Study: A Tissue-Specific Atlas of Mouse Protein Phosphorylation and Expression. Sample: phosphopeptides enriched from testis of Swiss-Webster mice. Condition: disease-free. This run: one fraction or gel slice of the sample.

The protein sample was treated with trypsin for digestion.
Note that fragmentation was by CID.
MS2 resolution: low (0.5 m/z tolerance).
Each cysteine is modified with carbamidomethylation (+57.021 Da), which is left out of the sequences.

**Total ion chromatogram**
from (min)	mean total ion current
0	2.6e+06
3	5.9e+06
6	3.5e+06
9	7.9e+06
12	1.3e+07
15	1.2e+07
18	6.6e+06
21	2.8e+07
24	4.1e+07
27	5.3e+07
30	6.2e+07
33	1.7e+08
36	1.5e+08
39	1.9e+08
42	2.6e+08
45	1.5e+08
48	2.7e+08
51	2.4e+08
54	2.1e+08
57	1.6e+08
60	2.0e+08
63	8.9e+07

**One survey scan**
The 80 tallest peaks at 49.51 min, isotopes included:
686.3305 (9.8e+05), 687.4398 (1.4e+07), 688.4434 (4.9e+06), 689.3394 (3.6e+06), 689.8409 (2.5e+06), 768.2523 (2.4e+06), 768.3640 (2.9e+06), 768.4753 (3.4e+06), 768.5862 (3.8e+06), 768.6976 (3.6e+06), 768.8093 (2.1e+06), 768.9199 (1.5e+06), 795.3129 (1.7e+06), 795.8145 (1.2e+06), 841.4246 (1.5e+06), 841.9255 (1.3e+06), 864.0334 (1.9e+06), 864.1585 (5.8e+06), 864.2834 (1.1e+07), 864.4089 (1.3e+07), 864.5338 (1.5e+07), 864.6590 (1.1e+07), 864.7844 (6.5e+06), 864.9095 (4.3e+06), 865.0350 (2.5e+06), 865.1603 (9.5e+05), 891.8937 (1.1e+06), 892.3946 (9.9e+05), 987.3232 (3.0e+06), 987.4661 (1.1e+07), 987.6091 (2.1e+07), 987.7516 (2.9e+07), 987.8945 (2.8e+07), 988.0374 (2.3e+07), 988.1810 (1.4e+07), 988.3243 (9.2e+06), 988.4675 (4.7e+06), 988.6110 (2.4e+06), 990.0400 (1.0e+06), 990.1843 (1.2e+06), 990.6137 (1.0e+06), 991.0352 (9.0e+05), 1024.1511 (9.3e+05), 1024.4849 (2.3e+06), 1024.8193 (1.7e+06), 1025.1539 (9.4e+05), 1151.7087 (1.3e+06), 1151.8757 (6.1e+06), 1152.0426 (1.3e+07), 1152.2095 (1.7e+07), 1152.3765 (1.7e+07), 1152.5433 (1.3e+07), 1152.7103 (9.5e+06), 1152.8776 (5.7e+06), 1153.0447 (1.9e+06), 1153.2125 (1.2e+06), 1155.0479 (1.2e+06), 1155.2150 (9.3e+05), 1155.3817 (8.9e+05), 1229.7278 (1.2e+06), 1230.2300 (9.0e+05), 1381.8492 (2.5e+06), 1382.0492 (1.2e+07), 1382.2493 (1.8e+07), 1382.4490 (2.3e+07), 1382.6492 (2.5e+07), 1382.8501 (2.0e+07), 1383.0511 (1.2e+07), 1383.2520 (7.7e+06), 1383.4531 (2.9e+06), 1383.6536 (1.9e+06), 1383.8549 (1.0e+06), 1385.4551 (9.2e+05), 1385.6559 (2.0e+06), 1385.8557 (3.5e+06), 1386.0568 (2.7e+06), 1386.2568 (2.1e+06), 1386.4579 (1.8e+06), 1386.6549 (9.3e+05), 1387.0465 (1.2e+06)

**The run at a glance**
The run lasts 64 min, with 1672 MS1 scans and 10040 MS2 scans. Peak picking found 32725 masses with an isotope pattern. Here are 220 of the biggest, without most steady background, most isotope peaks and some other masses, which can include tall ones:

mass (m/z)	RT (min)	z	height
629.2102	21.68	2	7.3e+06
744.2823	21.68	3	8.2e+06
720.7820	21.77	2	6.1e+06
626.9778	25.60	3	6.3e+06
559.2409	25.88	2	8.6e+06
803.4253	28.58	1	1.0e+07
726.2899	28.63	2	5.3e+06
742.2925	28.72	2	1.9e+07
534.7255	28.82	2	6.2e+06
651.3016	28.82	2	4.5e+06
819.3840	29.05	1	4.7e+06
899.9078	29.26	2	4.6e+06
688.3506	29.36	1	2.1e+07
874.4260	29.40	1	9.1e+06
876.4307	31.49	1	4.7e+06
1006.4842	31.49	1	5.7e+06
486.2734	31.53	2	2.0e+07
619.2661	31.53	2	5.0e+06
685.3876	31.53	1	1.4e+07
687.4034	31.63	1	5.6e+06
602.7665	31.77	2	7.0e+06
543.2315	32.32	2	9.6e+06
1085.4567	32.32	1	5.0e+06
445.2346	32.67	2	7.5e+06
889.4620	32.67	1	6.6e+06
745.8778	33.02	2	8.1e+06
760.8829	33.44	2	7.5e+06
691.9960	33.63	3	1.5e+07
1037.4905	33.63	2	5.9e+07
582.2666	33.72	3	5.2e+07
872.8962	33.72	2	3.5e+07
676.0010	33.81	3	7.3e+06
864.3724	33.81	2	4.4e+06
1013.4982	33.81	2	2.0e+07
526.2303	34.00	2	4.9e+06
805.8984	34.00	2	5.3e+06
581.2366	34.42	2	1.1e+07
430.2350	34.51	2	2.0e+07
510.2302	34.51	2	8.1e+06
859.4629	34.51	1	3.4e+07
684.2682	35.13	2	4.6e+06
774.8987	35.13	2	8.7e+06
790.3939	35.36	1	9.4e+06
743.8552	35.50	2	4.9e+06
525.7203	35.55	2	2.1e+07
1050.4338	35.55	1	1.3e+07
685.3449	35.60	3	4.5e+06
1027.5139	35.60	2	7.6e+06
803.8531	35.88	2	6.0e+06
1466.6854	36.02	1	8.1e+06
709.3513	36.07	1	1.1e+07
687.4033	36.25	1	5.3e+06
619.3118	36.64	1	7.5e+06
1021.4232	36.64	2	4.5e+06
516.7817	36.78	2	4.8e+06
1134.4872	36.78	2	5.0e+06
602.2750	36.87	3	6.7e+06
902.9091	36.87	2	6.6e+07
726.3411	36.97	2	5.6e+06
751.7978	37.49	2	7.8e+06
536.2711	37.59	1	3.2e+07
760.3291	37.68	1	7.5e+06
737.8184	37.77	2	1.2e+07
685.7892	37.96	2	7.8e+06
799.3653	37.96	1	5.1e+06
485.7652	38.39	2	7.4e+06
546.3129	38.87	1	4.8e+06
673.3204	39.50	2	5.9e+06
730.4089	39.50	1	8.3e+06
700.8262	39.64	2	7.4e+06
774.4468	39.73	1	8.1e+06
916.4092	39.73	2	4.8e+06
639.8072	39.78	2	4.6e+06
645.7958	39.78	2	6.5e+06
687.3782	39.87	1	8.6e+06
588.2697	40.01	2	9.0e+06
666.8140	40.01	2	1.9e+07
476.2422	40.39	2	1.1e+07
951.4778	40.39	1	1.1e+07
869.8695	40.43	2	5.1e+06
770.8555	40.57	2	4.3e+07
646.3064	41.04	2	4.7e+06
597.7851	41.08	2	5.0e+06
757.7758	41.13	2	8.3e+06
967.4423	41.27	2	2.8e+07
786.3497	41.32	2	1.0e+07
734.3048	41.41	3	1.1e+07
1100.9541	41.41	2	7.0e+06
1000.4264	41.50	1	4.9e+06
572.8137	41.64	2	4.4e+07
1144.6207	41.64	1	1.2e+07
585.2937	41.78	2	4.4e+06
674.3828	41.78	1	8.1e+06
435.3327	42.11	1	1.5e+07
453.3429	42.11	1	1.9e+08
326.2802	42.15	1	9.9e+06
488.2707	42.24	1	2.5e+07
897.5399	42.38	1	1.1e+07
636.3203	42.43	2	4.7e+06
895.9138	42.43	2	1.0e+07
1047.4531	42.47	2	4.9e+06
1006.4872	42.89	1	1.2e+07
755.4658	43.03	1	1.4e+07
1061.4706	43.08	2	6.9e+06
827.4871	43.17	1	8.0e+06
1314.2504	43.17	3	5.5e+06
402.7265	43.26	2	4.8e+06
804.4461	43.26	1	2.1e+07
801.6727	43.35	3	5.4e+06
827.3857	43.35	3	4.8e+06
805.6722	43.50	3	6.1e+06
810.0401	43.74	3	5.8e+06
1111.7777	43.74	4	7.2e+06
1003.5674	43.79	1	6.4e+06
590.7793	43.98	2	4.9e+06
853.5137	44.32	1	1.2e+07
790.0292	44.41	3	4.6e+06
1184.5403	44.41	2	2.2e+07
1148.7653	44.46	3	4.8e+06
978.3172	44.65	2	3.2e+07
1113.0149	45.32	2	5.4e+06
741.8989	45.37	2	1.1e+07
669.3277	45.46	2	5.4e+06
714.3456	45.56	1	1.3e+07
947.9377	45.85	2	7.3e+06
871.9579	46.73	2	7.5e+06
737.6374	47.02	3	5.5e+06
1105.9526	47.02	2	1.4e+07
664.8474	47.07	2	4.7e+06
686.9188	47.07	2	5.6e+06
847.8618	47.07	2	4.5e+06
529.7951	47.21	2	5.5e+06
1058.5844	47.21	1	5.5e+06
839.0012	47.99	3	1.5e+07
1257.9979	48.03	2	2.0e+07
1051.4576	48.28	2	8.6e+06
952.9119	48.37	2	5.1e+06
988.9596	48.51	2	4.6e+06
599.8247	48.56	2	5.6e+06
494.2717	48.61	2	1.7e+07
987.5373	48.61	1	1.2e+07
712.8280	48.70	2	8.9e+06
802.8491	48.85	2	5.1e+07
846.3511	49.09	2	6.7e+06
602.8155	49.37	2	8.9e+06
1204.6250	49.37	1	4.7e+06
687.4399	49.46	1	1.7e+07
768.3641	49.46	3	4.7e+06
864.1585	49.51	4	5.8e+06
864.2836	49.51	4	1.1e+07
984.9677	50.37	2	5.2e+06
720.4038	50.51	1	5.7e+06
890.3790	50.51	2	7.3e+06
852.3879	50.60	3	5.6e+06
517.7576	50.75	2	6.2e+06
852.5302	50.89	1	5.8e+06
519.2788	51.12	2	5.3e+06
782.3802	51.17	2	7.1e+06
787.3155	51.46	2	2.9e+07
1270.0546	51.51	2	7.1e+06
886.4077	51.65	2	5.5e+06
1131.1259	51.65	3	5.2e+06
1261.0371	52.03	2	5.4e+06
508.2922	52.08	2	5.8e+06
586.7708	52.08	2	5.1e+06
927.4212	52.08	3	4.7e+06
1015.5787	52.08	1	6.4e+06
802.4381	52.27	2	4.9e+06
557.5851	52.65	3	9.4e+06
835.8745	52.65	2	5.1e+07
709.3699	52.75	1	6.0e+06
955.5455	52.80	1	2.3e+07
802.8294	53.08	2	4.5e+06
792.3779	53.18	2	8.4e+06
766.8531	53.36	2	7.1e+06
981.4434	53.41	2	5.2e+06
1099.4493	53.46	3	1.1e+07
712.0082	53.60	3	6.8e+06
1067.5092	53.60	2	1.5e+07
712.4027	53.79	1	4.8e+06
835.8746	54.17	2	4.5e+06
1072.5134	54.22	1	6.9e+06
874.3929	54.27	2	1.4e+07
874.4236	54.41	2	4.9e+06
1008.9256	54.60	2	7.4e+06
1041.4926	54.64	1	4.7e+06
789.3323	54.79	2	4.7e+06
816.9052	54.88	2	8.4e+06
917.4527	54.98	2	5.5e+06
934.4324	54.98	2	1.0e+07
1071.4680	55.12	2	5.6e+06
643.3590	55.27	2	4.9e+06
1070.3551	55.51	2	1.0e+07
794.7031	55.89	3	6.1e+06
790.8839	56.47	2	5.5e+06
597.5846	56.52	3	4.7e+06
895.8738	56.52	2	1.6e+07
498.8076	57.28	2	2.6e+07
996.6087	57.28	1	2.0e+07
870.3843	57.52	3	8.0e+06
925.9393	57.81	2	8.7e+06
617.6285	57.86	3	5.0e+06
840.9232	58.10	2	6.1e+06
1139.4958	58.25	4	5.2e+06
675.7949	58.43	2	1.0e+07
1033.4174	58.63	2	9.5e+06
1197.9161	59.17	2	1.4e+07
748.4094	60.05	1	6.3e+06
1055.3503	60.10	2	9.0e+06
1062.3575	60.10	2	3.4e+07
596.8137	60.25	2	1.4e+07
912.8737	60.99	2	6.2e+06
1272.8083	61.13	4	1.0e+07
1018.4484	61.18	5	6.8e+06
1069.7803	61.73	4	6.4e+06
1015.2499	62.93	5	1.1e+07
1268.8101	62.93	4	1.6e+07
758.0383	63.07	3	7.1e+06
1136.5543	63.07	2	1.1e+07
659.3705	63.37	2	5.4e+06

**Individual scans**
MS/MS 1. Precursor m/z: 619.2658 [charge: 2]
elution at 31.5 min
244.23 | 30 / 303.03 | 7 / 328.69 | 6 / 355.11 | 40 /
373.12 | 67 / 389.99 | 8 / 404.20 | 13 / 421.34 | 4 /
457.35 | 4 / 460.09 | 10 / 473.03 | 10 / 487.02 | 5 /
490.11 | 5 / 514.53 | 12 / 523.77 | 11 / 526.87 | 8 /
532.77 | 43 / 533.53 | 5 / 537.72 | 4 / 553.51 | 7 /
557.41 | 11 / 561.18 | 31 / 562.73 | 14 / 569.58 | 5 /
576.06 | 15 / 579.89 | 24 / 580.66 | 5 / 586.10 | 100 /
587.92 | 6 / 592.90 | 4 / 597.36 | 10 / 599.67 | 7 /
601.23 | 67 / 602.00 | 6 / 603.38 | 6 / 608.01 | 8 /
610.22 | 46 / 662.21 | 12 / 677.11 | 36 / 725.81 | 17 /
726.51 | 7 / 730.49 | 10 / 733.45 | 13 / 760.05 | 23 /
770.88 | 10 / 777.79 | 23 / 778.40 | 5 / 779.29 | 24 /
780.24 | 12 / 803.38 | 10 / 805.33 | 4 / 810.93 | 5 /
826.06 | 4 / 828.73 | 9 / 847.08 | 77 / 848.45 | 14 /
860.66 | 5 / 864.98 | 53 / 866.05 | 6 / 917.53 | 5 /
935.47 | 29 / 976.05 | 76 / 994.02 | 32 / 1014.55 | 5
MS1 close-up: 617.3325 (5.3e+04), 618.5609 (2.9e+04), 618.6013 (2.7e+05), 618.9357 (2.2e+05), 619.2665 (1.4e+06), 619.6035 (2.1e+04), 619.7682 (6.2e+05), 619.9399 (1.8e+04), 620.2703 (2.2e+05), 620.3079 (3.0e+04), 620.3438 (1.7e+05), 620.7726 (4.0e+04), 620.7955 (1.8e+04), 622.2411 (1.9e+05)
Peak labels: y2 at 244.23; y3 at 373.12; y4 at 460.09; y5 at 561.18; y6 at 662.21; y7 at 733.45; y8 at 848.45; y9 at 935.47; y10^2 at 532.77; b2 at 303.03; b3 at 389.99; b5 at 576.06; b6 at 677.11; b7 at 778.40; y10-18^2 at 523.77; b4-18 at 487.02; b7-18 at 760.05; prec-18^2 at 610.22
Peptide: (ac)-MESDATTSEPK
Confidence: 0.99
Source protein: Testicular spindle-associated protein SHCBP1L (Shcbp1l, Q3TTP0)

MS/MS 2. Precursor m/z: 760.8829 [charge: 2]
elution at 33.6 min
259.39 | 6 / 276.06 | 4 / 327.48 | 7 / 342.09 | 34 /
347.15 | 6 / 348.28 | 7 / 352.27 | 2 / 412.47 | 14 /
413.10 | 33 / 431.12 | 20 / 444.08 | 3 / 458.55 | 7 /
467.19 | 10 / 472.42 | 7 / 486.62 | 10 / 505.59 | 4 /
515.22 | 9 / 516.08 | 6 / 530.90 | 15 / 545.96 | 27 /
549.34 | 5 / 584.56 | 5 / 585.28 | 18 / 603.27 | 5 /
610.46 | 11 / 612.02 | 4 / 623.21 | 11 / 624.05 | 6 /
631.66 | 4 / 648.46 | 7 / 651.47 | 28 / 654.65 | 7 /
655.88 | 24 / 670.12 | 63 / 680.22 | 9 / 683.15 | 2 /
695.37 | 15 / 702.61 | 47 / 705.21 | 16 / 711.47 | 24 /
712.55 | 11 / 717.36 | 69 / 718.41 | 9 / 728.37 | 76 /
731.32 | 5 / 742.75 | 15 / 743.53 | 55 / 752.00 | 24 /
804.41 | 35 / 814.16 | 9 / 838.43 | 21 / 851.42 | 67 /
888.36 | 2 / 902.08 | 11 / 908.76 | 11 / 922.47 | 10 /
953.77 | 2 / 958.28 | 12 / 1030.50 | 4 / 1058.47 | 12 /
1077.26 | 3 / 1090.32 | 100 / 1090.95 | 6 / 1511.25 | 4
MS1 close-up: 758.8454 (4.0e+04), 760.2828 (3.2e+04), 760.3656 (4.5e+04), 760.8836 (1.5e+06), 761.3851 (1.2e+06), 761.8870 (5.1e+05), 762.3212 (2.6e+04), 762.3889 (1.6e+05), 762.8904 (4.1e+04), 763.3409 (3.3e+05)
Peak labels: y2 at 276.06; y3 at 347.15; y4 at 444.08; y5 at 515.22; y7 at 683.15; y9 at 851.42; y10 at 922.47; y12 at 1090.32; y12^2 at 545.96; b4 at 431.12; b7 at 670.12; b9 at 838.43; b3-18 at 342.09; b4-18 at 413.10; prec-18^2 at 752.00
Peptide: (ac)-SETAPAAPAAPAPAEK
Confidence: 0.99
Source protein: Histone H1.4 (H1-4, P43274)

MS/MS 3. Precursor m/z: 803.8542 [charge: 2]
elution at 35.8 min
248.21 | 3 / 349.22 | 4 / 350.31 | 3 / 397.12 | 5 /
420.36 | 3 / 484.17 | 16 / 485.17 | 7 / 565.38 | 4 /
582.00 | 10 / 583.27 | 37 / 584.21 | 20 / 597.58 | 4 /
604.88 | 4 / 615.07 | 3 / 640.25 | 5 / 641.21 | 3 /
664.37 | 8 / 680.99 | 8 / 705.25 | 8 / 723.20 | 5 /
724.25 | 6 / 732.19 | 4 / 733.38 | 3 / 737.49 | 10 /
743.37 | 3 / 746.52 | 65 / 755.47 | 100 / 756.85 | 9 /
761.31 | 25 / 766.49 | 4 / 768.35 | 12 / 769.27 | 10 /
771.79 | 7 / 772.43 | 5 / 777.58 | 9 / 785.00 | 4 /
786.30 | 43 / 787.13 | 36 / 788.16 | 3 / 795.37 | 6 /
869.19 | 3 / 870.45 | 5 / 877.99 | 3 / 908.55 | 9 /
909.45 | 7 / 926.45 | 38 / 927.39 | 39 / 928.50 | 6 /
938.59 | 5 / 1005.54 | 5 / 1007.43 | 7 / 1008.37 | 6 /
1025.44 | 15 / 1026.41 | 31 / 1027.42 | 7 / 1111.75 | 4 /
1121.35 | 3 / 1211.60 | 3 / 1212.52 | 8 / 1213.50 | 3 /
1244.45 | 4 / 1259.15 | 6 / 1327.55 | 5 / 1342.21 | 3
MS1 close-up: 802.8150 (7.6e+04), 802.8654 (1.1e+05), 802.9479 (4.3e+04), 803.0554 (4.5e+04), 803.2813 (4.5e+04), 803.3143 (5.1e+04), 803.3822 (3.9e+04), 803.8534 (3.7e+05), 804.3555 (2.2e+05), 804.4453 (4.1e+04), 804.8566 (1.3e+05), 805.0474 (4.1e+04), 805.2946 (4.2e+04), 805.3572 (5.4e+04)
Peak labels: y2 at 248.21; y3 at 349.22; y5 at 583.27; y7 at 768.35; y9 at 926.45; y10 at 1025.44; y12 at 1211.60; b5 at 582.00; b5-98 at 484.17; b7-98 at 640.25
Peptide: S(ph)LDGEVGTGQYATTK
Confidence: 0.99
Source protein: a variant or close relative of Band 4.1-like protein 3 (Epb41l3, Q9WV92)

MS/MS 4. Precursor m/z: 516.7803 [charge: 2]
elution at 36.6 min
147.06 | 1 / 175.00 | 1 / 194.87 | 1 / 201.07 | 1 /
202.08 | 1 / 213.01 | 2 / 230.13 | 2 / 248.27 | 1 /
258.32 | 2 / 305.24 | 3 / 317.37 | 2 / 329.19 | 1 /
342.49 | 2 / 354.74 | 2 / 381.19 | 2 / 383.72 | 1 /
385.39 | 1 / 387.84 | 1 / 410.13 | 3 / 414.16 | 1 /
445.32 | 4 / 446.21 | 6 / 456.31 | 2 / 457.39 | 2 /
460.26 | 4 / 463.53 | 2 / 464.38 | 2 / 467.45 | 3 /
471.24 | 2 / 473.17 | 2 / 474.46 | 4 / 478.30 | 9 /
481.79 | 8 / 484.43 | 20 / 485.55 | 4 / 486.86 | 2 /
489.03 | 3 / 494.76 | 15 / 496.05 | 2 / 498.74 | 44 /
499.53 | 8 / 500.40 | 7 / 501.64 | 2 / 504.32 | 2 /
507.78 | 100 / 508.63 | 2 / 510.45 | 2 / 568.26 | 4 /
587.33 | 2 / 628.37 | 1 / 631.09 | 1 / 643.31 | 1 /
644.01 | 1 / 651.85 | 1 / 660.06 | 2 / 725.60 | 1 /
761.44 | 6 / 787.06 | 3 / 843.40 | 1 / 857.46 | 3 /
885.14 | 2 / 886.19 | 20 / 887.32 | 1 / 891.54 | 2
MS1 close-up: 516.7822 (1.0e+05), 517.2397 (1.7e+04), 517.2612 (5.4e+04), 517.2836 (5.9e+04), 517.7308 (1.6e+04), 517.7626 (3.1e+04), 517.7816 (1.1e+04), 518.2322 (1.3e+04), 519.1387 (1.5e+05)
Peak labels: y3 at 317.37; y4 at 446.21; y7 at 761.44; y9^2 at 460.26; b6 at 587.33; b9 at 886.19; b5-18 at 456.31; prec-18^2 at 507.78; b9 13C at 887.32
Peptide: (ac)-AGTTTIEAVK
Confidence: 0.99
Source protein: Tropomyosin 3, related sequence 7 (Tpm3-rs7, D3Z2H9)

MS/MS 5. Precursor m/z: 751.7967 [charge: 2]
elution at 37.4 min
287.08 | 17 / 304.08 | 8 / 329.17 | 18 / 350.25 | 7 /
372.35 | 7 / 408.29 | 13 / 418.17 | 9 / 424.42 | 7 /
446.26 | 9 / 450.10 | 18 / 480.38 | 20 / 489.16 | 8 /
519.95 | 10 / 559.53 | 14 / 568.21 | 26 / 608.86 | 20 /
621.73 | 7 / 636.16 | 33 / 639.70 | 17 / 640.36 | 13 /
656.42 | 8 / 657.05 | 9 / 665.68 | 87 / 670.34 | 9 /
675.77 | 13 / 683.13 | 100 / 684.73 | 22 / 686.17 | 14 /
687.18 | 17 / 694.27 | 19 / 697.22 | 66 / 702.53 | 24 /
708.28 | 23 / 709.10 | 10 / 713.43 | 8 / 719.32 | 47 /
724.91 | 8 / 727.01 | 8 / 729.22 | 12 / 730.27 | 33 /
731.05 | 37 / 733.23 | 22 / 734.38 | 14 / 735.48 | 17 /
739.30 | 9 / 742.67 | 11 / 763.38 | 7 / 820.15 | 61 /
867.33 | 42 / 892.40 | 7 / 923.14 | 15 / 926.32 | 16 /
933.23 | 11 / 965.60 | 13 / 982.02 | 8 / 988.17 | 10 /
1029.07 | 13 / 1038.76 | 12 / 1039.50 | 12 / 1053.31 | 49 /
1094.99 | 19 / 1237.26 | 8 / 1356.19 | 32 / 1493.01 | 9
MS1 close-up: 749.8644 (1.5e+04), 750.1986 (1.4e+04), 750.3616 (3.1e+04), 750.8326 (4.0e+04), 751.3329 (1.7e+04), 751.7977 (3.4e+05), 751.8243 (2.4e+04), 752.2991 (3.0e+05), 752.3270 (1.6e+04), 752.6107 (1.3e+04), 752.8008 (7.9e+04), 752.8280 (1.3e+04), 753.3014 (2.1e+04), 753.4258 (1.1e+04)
Peak labels: y3 at 408.29; y4 at 568.21; y5 at 683.13; y7 at 867.33; y9 at 1053.31; y10^2 at 608.86; y11^2 at 665.68; b2 at 287.08; b3 at 450.10; b5 at 636.16; b7 at 820.15; b11 at 1356.19; b4-18 at 489.16; b10-18 at 1237.26; prec-18^2 at 742.67
Peptide: (carb)-ENYGELADCCTK
Confidence: 0.90
Source protein: Albumin (Alb, P07724)

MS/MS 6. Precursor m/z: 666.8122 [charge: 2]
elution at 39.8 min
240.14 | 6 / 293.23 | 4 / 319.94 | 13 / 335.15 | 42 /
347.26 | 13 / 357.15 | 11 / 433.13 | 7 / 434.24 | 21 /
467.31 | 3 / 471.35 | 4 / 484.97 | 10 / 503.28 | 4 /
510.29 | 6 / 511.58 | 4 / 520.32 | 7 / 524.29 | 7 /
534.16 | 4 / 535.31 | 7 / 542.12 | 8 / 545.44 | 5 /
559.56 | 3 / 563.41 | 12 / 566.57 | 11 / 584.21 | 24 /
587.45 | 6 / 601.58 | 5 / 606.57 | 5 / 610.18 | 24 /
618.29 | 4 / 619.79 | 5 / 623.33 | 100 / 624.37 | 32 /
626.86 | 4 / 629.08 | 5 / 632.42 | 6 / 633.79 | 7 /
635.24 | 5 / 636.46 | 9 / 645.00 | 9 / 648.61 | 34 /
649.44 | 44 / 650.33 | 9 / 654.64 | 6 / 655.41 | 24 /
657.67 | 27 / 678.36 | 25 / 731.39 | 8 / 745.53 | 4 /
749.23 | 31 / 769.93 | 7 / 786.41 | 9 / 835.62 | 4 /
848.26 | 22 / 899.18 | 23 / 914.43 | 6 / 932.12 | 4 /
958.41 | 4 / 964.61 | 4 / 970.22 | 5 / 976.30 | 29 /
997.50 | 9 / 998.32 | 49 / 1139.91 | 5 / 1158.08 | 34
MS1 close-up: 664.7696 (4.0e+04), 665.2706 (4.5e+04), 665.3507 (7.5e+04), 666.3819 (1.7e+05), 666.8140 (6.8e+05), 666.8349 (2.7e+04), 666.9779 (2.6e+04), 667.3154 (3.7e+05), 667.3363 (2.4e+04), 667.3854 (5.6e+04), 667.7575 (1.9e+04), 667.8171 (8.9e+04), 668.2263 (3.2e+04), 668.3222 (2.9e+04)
Peak labels: y2 at 335.15; y3 at 434.24; y4 at 563.41; y5 at 678.36; y6 at 749.23; y7 at 848.26; y8 at 976.30; y10^2 at 566.57; y11^2 at 610.18; b4 at 357.15; b5 at 484.97; b6 at 584.21; b7 at 655.41; b9 at 899.18; b10 at 998.32; y8-18 at 958.41; b3-18 at 240.14; b5-18 at 467.31; prec-18^2 at 657.67
Peptide: (ac)-ASGVQVADEVCR
Confidence: 0.99
Source protein: Destrin (Dstn, Q9R0P5)

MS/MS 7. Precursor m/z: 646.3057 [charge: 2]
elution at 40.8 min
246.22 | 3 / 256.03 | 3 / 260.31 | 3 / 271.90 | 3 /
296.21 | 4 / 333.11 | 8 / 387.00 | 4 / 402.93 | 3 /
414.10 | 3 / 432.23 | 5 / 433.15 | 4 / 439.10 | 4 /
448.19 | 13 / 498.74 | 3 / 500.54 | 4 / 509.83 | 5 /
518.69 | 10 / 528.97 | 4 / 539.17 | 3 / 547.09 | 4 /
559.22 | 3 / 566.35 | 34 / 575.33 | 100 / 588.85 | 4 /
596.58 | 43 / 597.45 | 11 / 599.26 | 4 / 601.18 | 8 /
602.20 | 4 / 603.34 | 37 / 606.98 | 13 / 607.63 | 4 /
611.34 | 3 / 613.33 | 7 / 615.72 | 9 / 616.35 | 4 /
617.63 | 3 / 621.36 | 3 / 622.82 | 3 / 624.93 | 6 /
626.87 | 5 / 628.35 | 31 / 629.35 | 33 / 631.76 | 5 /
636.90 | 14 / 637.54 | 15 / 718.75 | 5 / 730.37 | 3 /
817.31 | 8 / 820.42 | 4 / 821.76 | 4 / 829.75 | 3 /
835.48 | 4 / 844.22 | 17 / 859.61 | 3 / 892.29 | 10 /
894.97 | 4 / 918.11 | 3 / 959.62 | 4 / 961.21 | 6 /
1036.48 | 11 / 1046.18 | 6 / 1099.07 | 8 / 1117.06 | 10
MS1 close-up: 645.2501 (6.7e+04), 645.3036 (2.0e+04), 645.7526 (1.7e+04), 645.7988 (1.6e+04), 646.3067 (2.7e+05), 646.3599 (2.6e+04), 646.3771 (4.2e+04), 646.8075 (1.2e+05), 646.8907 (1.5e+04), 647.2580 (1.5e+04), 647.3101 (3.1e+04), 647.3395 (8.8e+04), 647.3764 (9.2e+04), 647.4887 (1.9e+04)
Peak labels: y2 at 246.22; y3 at 333.11; y4 at 448.19; y8 at 892.29; y10 at 1036.48; y10^2 at 518.69; y11^2 at 575.33; b2 at 256.03; b8 at 844.22; y7-18 at 817.31; y11-18^2 at 566.35; b5-18 at 439.10; b6-18 at 599.26; prec-18^2 at 637.54
Peptide: (carb)-VIGSGCNLDSAR
Confidence: 0.90
Source protein: L-lactate dehydrogenase C chain (Ldhc, P00342) (or a close relative)

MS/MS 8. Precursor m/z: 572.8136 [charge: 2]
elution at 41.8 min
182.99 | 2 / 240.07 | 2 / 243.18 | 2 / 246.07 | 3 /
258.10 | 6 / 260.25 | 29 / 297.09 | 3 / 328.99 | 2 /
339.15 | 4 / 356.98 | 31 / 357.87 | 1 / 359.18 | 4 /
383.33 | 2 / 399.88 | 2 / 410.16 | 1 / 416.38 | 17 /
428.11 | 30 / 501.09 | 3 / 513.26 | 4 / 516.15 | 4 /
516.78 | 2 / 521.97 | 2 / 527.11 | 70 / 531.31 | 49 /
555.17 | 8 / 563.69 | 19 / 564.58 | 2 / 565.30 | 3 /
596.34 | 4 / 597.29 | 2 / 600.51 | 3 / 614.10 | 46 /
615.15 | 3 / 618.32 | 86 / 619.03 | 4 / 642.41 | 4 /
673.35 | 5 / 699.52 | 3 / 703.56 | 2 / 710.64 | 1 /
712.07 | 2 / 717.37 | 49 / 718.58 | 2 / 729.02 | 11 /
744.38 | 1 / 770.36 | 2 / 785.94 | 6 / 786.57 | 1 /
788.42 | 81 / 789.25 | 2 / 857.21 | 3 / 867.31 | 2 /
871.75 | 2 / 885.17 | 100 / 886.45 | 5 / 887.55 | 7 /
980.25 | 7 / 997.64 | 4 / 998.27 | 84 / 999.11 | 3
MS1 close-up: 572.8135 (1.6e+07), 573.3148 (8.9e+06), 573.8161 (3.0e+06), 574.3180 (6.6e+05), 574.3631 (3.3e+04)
Peak labels: y2 at 260.25; y3 at 359.18; y4 at 416.38; y5 at 531.31; y6 at 618.32; y7 at 717.37; y8 at 788.42; y9 at 887.55; b3 at 258.10; b4 at 356.98; b5 at 428.11; b6 at 527.11; b7 at 614.10; b8 at 729.02; b10 at 885.17; b11 at 998.27; y2-17 at 243.18; y5-18 at 513.26; b4-18 at 339.15; b7-18 at 596.34; prec-18^2 at 563.69; b4 13C at 357.87; b7 13C at 615.15; y8 13C at 789.25; b11 13C at 999.11
Peptide: (ac)-ASGVAVSDGVIK
Confidence: 0.99
Source protein: Cofilin-1 (Cfl1, P18760)

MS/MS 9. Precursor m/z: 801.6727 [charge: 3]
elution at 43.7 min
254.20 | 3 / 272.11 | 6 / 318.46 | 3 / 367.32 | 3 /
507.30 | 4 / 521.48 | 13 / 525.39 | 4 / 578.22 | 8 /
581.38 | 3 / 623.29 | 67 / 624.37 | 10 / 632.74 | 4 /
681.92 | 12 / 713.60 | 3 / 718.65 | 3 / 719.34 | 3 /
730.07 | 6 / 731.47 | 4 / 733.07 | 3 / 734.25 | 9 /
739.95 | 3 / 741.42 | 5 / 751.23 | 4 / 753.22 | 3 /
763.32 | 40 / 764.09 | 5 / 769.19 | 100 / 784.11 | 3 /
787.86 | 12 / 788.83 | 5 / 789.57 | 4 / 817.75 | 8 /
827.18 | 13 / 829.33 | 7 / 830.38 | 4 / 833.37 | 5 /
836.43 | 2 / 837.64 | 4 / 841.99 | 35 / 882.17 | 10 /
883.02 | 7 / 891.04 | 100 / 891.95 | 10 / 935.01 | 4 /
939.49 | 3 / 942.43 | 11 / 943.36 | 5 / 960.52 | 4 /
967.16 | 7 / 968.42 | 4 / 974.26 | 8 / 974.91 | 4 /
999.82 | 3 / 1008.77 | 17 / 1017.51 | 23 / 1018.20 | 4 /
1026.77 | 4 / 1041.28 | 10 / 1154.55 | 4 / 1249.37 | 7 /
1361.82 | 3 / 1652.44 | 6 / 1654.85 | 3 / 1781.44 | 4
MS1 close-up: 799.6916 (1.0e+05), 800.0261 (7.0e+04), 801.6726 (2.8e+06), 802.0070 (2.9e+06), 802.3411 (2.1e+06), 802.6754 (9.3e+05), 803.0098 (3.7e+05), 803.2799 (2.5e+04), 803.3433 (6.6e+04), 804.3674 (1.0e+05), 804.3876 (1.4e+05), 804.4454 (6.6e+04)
Peak labels: y2 at 272.11; y5 at 623.29; y6 at 751.23; y8 at 967.16; y10 at 1249.37; y11^2 at 681.92; y13^2 at 787.86; y14^2 at 837.64; b6 at 730.07; b7 at 829.33; b8 at 942.43; b9 at 1041.28; b9^2 at 521.48; b10 at 1154.55; b10^2 at 578.22; b14^2 at 827.18; b15^2 at 891.04; b16^2 at 939.49; y5-98 at 525.39; y6-17 at 734.25; y11-98^2 at 632.74; b13-98^2 at 713.60; b15-98^2 at 841.99; b15-18^2 at 882.17; b18-98^2 at 1017.51; prec-98^3 at 769.19; y5 13C at 624.37; b7 13C at 830.38
Peptide: RPPS(ph)PDVIVLS(ph)DSEQPSS(ph)PR
Confidence: 0.75
Also possible: RPPS(ph)PDVIVLSDS(ph)EQPSS(ph)PR, 0.10; RPPS(ph)PDVIVLS(ph)DSEQPS(ph)SPR, 0.05
Localization is not certain.
Source protein: Transcriptional repressor p66 alpha (Gatad2a, Q8CHY6)

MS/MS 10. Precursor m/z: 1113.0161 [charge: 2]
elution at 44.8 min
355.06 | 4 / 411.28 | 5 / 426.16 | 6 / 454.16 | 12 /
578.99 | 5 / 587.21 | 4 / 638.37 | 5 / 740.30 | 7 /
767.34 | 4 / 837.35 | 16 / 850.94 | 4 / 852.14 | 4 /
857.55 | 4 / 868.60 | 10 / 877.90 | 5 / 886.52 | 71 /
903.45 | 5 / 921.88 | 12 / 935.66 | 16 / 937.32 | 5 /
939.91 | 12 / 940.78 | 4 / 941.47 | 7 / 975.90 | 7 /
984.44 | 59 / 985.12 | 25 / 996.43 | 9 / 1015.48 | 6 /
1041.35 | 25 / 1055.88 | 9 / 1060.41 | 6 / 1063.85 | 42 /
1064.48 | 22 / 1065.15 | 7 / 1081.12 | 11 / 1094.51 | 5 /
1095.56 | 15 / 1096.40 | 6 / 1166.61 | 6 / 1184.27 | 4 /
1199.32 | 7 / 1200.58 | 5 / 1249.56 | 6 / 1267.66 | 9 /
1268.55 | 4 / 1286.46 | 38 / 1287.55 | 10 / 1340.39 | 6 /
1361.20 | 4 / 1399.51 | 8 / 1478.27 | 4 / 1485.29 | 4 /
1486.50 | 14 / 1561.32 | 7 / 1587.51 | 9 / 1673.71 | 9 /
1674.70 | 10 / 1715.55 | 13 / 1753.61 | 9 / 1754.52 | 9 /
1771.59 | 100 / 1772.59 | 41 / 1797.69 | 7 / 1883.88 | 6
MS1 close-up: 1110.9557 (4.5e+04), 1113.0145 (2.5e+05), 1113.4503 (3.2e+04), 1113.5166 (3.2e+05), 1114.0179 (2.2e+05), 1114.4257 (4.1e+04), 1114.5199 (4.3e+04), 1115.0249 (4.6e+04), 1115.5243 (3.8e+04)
Peak labels: y3 at 411.28; y6 at 740.30; y9 at 1041.35; y11 at 1199.32; y12 at 1286.46; y13 at 1399.51; y14 at 1486.50; y15 at 1587.51; y17 at 1771.59; y17^2 at 886.52; y19^2 at 984.44; b4 at 355.06; b5 at 454.16; b7 at 638.37; b18 at 1715.55; y7-17 at 852.14; y10-18 at 1094.51; y17-98 at 1673.71; y17-18 at 1753.61; y17-98^2 at 837.35; y21-18^2 at 1060.41; b12-18 at 1095.56; b13-18 at 1166.61; b14-18 at 1267.66; b20-98 at 1883.88; a5 at 426.16; y19-98^2 or y18^2 at 935.66; prec-98^2 at 1063.85; b12-18 13C at 1096.40; b14-18 13C at 1268.55; y12 13C at 1287.55; y17-18 13C at 1754.52; y17 13C at 1772.59
Peptide: SGLPVPSTSISSATAEDDVS(ph)PK
Confidence: 0.99
Source protein: Acrosomal protein KIAA1210 (Kiaa1210, E9Q0C6)

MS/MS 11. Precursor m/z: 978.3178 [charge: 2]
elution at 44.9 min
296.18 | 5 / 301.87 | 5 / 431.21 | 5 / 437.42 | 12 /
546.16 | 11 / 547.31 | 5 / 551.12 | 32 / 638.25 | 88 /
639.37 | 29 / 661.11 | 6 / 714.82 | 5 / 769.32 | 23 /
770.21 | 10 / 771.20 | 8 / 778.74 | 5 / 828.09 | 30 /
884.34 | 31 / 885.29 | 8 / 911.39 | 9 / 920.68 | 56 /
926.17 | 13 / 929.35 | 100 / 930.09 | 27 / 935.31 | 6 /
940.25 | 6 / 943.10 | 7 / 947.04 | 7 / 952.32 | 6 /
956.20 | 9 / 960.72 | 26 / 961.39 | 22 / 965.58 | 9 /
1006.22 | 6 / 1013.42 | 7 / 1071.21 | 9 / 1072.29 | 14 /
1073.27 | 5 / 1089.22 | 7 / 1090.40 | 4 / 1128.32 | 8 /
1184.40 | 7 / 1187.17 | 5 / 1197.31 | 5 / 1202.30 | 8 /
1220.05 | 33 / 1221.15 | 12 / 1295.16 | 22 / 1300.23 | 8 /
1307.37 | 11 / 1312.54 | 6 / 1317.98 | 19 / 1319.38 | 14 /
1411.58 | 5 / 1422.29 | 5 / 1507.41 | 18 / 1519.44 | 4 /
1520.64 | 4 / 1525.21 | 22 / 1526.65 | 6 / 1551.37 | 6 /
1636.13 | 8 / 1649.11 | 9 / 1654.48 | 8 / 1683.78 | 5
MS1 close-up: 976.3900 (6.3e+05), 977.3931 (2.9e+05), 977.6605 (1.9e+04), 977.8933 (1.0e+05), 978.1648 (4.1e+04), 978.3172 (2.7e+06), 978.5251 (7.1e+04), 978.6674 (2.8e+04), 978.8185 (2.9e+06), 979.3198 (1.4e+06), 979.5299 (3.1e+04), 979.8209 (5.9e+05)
Peak labels: y3 at 437.42; y4 at 551.12; y5 at 638.25; y6 at 769.32; y7 at 884.34; y8 at 1013.42; y9 at 1128.32; y10 at 1295.16; y12 at 1525.21; y13 at 1654.48; y14^2 at 920.68; b3 at 431.21; b4 at 546.16; b5 at 661.11; b6 at 828.09; b7 at 943.10; b8 at 1072.29; b9 at 1187.17; b12 at 1519.44; y10-98 at 1197.31; y11-98 at 1312.54; y12-18 at 1507.41; y13-98^2 at 778.74; b9-98 at 1089.22; b10-18 at 1300.23; b11-98 at 1307.37; prec-98^2 at 929.35; b4 13C at 547.31; y5 13C at 639.37; y6 13C at 770.21; y7 13C at 885.29; b8 13C at 1073.27; b9-98 13C at 1090.40
Peptide: DWEDDS(ph)DEDMSNFDR
Confidence: 0.99
Source protein: Prostaglandin E synthase 3 (Ptges3, Q9R0Q7)

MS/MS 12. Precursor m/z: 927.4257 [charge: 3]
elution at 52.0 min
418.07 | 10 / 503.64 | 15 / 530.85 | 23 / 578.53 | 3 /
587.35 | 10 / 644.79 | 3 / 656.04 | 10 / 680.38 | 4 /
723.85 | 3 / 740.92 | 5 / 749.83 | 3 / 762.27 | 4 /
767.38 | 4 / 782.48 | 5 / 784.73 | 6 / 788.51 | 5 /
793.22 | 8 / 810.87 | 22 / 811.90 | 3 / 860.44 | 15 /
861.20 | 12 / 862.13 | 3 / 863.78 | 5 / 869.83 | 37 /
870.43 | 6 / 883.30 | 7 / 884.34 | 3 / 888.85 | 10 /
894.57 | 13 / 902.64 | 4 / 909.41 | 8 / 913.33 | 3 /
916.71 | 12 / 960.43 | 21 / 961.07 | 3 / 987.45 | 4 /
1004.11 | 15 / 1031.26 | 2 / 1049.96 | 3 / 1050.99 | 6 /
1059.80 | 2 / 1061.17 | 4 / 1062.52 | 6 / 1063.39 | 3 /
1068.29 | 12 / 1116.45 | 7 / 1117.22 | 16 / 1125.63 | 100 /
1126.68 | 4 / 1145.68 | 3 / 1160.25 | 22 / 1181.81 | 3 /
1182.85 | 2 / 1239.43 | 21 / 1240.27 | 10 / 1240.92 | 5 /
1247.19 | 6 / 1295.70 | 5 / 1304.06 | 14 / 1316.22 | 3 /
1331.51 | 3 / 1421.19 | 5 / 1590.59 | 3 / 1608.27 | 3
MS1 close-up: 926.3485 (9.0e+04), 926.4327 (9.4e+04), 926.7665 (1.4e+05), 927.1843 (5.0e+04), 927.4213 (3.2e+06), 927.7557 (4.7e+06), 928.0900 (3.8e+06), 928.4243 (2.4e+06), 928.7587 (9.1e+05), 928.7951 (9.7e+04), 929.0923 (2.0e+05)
Peak labels: y6 at 656.04; y8 at 909.41; y9^2 at 503.64; y10^2 at 587.35; y11^2 at 644.79; y12^2 at 680.38; y13^2 at 723.85; y14^2 at 767.38; y15^2 at 810.87; y16^2 at 860.44; y17^2 at 916.71; y18^2 at 960.43; y19^2 at 1004.11; y20^2 at 1068.29; y21^2 at 1125.63; y22^2 at 1181.81; y23^2 at 1239.43; y24^2 at 1304.06; y24^3 at 869.83; b3 at 418.07; b4 at 530.85; b9 at 1061.17; b10 at 1160.25; b11 at 1247.19; b20-98^2 at 1062.52; prec-98^3 at 894.57
Peptide: (ac)-MEDIDQSSLVSSSADS(ph)PPRPPPAFK
Confidence: 0.99
Source protein: Reticulon-4 (Rtn4, Q99P72)

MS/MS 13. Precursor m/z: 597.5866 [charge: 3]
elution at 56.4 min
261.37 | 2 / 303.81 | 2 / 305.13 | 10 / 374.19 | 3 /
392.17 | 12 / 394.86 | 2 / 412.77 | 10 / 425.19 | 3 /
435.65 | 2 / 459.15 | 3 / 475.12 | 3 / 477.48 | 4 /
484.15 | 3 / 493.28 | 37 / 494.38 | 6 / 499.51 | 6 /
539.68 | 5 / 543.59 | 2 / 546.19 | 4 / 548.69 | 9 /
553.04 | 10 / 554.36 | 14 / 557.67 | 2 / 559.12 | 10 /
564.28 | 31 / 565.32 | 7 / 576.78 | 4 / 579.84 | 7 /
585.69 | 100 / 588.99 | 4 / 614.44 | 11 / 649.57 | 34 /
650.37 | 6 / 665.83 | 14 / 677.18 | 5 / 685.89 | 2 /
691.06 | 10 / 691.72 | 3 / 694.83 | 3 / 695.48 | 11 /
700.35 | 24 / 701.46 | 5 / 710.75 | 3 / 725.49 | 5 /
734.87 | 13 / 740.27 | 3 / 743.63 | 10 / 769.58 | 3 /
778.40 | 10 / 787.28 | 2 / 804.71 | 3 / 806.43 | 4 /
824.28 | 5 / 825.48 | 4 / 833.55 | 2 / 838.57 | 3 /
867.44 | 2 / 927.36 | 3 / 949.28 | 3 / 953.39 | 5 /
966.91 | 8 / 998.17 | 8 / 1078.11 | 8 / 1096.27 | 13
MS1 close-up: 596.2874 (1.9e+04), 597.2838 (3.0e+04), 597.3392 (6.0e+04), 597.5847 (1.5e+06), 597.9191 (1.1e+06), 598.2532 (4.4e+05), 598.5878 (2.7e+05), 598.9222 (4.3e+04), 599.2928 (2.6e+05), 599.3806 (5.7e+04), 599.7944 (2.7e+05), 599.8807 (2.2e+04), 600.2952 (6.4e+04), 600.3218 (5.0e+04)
Peak labels: y3 at 305.13; y4 at 392.17; y5 at 493.28; y6 at 564.28; y7 at 695.48; y8 at 824.28; y8^2 at 412.77; y9 at 953.39; b8^2 at 484.15; b9 at 1096.27; b9^2 at 548.69; b10^2 at 614.44; b11^2 at 649.57; b12^2 at 700.35; b13^2 at 743.63; b14^2 at 787.28; y4-18 at 374.19; y12-18^2 at 665.83; b4-18 at 425.19; b7-98 at 740.27; b13-98^2 at 694.83; b13-18^2 at 734.87; b14-18^2 at 778.40; y5 13C at 494.38
Peptide: EELAS(ph)DLEEMATSSAK
Confidence: 0.99
Source protein: Nucleolar protein 56 (Nop56, Q9D6Z1)

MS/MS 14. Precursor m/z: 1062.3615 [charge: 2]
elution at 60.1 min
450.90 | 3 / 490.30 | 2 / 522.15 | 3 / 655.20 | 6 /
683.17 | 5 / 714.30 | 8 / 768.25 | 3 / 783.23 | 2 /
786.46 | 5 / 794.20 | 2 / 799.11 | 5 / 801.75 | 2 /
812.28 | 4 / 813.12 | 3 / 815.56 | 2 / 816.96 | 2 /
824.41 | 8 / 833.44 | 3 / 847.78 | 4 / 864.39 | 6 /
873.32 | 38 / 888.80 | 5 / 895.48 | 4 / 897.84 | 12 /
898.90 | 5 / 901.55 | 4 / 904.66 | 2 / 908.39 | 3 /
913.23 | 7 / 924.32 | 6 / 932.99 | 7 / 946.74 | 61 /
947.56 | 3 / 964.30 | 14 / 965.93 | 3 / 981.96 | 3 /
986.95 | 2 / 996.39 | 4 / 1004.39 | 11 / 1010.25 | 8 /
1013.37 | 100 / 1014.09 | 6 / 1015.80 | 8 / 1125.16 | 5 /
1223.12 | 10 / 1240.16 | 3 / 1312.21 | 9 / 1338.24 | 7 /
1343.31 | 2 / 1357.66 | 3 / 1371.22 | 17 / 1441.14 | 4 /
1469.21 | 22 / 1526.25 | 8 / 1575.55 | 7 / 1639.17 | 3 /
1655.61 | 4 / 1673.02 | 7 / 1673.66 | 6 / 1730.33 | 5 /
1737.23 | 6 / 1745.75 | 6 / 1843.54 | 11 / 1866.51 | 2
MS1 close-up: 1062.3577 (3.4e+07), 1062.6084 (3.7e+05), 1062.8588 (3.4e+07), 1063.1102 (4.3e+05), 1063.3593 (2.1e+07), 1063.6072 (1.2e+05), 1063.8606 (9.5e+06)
Peak labels: y4 at 450.90; y11 at 1312.21; y14 at 1737.23; y15 at 1866.51; b5 at 683.17; b6 at 812.28; b9 at 1223.12; b10 at 1338.24; b11 at 1469.21; b12 at 1526.25; b14 at 1730.33; b15 at 1843.54; y7-18 at 768.25; y12-98 at 1343.31; b6-98 at 714.30; b6-18 at 794.20; b8-98 at 1010.25; b9-98 at 1125.16; b10-98 at 1240.16; b11-98 at 1371.22; b13-98 at 1575.55; b15-98^2 at 873.32; b16-98^2 at 946.74; prec-98^2 at 1013.37
Peptide: KEES(ph)EES(ph)EDDMGFGLFD
Confidence: 0.99
Source protein: Large ribosomal subunit protein P1 (Rplp1, P47955)

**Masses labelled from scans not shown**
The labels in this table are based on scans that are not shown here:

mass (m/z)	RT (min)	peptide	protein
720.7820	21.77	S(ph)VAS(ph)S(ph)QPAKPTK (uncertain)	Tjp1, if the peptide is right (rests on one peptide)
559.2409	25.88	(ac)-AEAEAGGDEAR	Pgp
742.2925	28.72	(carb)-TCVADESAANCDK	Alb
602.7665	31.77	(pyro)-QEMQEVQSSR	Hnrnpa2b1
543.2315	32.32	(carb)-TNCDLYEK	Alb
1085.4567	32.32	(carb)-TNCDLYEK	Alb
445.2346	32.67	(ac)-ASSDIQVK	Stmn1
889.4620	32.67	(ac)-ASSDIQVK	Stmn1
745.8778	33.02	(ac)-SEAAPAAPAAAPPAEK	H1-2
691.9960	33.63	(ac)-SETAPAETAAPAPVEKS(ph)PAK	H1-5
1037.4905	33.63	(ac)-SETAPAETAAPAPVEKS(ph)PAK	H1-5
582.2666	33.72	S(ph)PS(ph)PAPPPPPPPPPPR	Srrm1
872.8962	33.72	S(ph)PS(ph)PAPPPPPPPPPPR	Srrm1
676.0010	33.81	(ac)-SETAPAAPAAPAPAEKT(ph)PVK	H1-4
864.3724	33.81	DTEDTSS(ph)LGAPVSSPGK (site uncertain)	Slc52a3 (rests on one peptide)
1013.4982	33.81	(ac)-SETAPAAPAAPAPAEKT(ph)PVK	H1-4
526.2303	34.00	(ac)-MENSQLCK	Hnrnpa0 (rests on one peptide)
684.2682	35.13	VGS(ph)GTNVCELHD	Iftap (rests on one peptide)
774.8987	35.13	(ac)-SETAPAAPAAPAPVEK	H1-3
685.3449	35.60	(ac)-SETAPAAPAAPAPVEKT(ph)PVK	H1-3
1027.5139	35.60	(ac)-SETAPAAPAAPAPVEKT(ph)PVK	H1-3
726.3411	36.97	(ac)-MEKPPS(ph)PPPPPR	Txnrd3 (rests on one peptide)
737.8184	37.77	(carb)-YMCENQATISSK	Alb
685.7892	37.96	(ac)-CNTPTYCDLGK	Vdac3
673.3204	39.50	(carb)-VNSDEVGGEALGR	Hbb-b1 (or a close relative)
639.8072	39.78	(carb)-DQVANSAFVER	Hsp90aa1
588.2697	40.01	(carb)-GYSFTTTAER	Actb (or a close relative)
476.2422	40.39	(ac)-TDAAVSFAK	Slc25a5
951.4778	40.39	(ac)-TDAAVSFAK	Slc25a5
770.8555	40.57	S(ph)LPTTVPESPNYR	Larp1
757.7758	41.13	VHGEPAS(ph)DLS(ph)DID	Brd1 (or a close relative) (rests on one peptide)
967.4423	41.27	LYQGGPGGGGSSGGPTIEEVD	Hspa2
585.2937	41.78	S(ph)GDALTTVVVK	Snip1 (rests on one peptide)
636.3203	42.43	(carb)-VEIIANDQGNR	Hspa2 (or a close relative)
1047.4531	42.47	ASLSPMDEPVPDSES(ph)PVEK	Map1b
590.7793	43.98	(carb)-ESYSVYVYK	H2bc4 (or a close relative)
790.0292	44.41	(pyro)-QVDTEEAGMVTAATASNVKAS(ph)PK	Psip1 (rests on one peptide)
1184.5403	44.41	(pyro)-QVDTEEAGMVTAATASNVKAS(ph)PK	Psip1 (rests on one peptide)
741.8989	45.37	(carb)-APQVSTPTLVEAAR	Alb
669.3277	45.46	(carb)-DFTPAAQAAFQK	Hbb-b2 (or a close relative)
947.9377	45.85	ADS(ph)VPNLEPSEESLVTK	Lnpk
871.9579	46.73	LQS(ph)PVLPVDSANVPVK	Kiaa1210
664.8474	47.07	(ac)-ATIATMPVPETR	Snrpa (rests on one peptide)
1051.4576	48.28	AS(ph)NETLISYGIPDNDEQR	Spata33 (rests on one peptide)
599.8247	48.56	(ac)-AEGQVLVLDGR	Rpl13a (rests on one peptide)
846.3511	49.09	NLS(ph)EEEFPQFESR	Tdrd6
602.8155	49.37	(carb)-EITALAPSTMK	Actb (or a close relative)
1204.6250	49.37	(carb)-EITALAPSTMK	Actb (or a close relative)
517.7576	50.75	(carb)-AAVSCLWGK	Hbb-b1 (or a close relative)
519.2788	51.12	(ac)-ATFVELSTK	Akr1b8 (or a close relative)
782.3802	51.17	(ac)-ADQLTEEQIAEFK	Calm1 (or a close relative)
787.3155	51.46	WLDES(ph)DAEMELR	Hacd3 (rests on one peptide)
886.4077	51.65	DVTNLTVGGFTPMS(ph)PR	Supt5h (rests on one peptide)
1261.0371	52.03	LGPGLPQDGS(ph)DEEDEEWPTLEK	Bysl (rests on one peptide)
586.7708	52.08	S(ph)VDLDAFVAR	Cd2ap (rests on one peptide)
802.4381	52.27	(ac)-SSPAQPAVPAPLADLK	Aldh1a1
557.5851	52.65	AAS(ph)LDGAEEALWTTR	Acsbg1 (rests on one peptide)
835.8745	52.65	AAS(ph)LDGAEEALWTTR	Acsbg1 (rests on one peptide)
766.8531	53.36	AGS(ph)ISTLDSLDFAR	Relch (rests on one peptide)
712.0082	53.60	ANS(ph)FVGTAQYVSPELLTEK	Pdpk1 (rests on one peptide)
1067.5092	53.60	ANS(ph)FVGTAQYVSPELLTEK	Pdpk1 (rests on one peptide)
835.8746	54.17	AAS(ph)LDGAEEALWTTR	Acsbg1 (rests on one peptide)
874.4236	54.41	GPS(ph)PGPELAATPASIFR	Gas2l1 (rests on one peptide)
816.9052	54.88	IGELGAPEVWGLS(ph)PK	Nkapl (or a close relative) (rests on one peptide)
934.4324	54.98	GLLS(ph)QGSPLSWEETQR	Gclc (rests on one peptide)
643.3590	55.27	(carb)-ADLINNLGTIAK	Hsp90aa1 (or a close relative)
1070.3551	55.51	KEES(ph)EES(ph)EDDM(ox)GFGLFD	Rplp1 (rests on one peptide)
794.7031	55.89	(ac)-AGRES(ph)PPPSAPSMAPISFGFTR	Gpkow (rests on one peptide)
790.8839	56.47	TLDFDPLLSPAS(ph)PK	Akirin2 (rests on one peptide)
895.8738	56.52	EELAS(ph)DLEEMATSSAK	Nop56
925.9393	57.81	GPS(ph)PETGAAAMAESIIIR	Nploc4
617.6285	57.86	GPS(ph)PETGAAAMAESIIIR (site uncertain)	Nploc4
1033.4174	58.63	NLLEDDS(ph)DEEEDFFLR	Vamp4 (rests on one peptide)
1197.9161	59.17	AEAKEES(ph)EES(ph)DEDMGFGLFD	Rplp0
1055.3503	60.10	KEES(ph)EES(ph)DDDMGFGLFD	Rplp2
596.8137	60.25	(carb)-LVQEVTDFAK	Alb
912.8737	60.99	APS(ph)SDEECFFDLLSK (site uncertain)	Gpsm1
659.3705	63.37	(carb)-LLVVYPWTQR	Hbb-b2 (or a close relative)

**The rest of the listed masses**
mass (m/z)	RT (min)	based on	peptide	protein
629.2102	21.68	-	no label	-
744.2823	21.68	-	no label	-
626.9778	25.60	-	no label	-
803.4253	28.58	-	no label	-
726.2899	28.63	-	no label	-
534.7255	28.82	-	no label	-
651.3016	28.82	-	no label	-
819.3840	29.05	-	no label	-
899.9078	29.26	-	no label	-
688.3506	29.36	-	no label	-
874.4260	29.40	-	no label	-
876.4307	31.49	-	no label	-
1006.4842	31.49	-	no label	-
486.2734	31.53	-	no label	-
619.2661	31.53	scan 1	(ac)-MESDATTSEPK	Shcbp1l
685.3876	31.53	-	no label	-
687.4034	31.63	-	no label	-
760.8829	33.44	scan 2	(ac)-SETAPAAPAAPAPAEK	H1-4
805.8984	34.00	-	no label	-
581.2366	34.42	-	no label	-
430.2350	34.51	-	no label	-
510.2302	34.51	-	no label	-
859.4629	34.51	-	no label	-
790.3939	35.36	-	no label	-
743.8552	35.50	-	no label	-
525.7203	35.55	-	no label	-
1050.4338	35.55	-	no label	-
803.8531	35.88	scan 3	S(ph)LDGEVGTGQYATTK	a variant or close relative of Epb41l3
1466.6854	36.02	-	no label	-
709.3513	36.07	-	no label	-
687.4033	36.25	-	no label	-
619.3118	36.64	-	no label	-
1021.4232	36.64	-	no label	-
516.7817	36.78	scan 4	(ac)-AGTTTIEAVK	Tpm3-rs7
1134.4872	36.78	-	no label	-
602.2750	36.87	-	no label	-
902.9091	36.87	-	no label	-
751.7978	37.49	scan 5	(carb)-ENYGELADCCTK	Alb
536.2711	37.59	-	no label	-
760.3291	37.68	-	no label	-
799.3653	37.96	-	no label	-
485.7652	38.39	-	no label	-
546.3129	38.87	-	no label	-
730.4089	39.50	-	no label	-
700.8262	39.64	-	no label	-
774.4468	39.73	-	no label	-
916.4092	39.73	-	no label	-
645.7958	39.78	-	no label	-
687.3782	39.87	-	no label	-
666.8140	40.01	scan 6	(ac)-ASGVQVADEVCR	Dstn
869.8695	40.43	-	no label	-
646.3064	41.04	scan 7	(carb)-VIGSGCNLDSAR	Ldhc (or a close relative)
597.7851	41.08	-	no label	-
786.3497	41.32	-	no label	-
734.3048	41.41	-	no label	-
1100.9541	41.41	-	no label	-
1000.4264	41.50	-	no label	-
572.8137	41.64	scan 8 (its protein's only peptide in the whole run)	(ac)-ASGVAVSDGVIK	Cfl1 (rests on one peptide)
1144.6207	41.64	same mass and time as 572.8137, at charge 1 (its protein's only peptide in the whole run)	(ac)-ASGVAVSDGVIK	Cfl1 (rests on one peptide)
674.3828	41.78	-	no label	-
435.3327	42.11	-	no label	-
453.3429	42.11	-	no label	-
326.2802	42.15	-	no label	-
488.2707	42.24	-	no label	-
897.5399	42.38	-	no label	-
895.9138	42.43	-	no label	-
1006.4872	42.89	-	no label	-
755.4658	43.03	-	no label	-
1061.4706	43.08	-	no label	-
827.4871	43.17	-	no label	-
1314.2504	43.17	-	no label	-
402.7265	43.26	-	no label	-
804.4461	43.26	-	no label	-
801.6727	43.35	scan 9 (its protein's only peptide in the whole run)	RPPS(ph)PDVIVLS(ph)DSEQPSS(ph)PR (site uncertain)	Gatad2a (rests on one peptide)
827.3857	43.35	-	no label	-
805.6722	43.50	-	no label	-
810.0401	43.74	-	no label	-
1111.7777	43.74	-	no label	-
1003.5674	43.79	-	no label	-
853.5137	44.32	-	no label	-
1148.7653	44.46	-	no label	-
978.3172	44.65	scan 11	DWEDDS(ph)DEDMSNFDR	Ptges3
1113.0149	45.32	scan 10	SGLPVPSTSISSATAEDDVS(ph)PK	Kiaa1210
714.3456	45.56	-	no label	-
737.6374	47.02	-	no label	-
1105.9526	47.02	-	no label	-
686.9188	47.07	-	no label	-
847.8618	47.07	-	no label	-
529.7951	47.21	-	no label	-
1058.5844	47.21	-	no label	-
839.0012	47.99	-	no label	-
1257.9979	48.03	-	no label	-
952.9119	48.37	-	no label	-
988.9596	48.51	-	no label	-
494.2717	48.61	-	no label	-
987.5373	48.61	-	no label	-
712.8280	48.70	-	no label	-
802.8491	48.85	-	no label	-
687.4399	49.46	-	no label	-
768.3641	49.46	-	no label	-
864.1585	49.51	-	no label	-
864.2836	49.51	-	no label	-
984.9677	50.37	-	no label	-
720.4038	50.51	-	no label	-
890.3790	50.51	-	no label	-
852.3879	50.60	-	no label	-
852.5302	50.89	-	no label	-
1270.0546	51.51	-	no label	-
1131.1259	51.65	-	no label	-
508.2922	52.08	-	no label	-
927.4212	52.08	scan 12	(ac)-MEDIDQSSLVSSSADS(ph)PPRPPPAFK	Rtn4
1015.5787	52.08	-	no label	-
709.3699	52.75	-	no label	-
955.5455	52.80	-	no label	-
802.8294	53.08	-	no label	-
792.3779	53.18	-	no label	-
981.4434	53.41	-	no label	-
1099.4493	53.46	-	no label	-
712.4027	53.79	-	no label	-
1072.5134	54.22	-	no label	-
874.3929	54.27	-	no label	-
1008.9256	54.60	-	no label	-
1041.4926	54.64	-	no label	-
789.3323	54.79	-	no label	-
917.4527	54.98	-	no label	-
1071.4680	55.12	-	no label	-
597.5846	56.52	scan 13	EELAS(ph)DLEEMATSSAK	Nop56
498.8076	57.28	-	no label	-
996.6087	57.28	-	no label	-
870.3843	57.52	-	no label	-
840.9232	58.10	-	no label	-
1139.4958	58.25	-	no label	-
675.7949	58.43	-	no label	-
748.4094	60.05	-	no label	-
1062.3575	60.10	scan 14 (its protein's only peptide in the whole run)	KEES(ph)EES(ph)EDDMGFGLFD	Rplp1 (rests on one peptide)
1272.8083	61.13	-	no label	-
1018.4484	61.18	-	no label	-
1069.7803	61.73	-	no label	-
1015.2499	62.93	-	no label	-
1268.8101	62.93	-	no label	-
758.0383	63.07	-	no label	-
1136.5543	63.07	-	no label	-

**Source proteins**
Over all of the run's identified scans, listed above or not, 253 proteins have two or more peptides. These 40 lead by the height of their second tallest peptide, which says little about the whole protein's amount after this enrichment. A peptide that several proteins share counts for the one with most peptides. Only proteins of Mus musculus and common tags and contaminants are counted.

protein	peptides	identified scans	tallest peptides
Albumin (Alb, P07724)	9	14	1.9e+07 1.4e+07 1.2e+07
Actin, cytoplasmic 1 (Actb, P60710)	4	6	9.0e+06 8.9e+06 4.0e+06
Histone H1.3 (H1-3, P43277)	2	2	8.7e+06 7.6e+06
Acrosomal protein KIAA1210 (Kiaa1210, E9Q0C6)	5	12	1.0e+07 7.5e+06 5.4e+06
Histone H1.4 (H1-4, P43274)	2	4	2.0e+07 7.5e+06
Hemoglobin subunit beta-1 (Hbb-b1, P02088)	3	6	6.2e+06 5.9e+06 3.4e+06
Hemoglobin subunit beta-2 (Hbb-b2, P02089)	5	6	5.4e+06 5.4e+06 1.9e+06
Heat shock-related 70 kDa protein 2 (Hspa2, P17156)	9	10	2.8e+07 4.7e+06 2.3e+06
Heat shock protein HSP 90-alpha (Hsp90aa1, P07901)	9	14	4.9e+06 4.6e+06 3.8e+06
Microtubule-associated protein 1B (Map1b, P14873)	10	17	4.9e+06 4.1e+06 3.1e+06
Serine/arginine repetitive matrix protein 1 (Srrm1, Q52KI8)	12	47	5.2e+07 3.5e+06 1.8e+06
Histone H1.2 (H1-2, P15864)	3	4	8.1e+06 3.0e+06 8.8e+05
Aldehyde dehydrogenase 1A1 (Aldh1a1, P24549)	4	5	4.9e+06 2.9e+06 3.3e+05
L-lactate dehydrogenase C chain (Ldhc, P00342)	4	4	4.7e+06 2.8e+06 7.8e+05
Mediator of DNA damage checkpoint protein 1 (Mdc1, Q5PSV9)	4	9	3.7e+06 2.5e+06 1.5e+06
G kinase-anchoring protein 1 (Gkap1, Q9JMB0)	2	8	3.9e+06 2.5e+06
Microtubule-associated protein 4 (Map4, P27546)	5	5	3.1e+06 2.4e+06 6.4e+05
Stathmin (Stmn1, P54227)	3	5	7.5e+06 2.3e+06 1.2e+06
F-box/WD repeat-containing protein 9 (Fbxw9, F8VPX2)	4	6	3.4e+06 2.2e+06 1.9e+06
DNA topoisomerase 2-beta (Top2b, Q64511)	2	2	4.1e+06 2.2e+06
Glutathione S-transferase Mu 1 (Gstm1, P10649)	5	9	2.7e+06 2.0e+06 4.1e+05
Polyadenylate-binding protein 2 (Pabpn1, Q8CCS6)	2	10	6.7e+06 1.9e+06
Band 4.1-like protein 3 (Epb41l3, Q9WV92)	3	3	6.0e+06 1.9e+06 1.8e+05
Eukaryotic translation initiation factor 5B (Eif5b, Q05D44)	2	5	2.3e+06 1.4e+06
14-3-3 protein theta (Ywhaq, P68254)	3	4	1.5e+06 1.4e+06 3.2e+05
Vimentin (Vim, P20152)	12	15	3.4e+06 1.3e+06 1.1e+06
Large ribosomal subunit protein P2 (Rplp2, P99027)	3	12	9.0e+06 1.3e+06 5.0e+05
Endoplasmin (Hsp90b1, P08113)	6	6	1.8e+06 1.3e+06 4.5e+05
Hepatoma-derived growth factor-related protein 2 (Hdgfl2, Q3UMU9)	2	4	1.9e+06 1.3e+06
14-3-3 protein zeta/delta (Ywhaz, P63101)	3	3	2.6e+06 1.3e+06 1.0e+06
Histone H1.5 (H1-5, P43276)	3	3	5.9e+07 1.2e+06 2.8e+05
La-related protein 1 (Larp1, Q6ZQ58)	3	3	4.3e+07 1.2e+06 0
Microfibrillar-associated protein 1A (Mfap1a, C0HKD8)	2	3	1.8e+06 1.2e+06
Heat shock protein HSP 90-beta (Hsp90ab1, P11499)	5	5	2.0e+06 1.1e+06 6.5e+05
Calreticulin (Calr, P14211)	3	4	1.2e+06 1.1e+06 5.0e+05
Serine protease inhibitor A3K (Serpina3k, P07759)	2	2	1.1e+06 1.1e+06
Double-strand break repair protein MRE11 (Mre11, Q61216)	2	2	1.1e+06 1.1e+06
Calmodulin-1 (Calm1, P0DP26) (or a close relative)	2	3	7.1e+06 1.0e+06
Peroxiredoxin-1 (Prdx1, P35700)	4	4	3.0e+06 9.8e+05 8.8e+05
Serine/arginine repetitive matrix protein 2 (Srrm2, Q8BTI8)	6	14	1.4e+06 9.2e+05 2.8e+05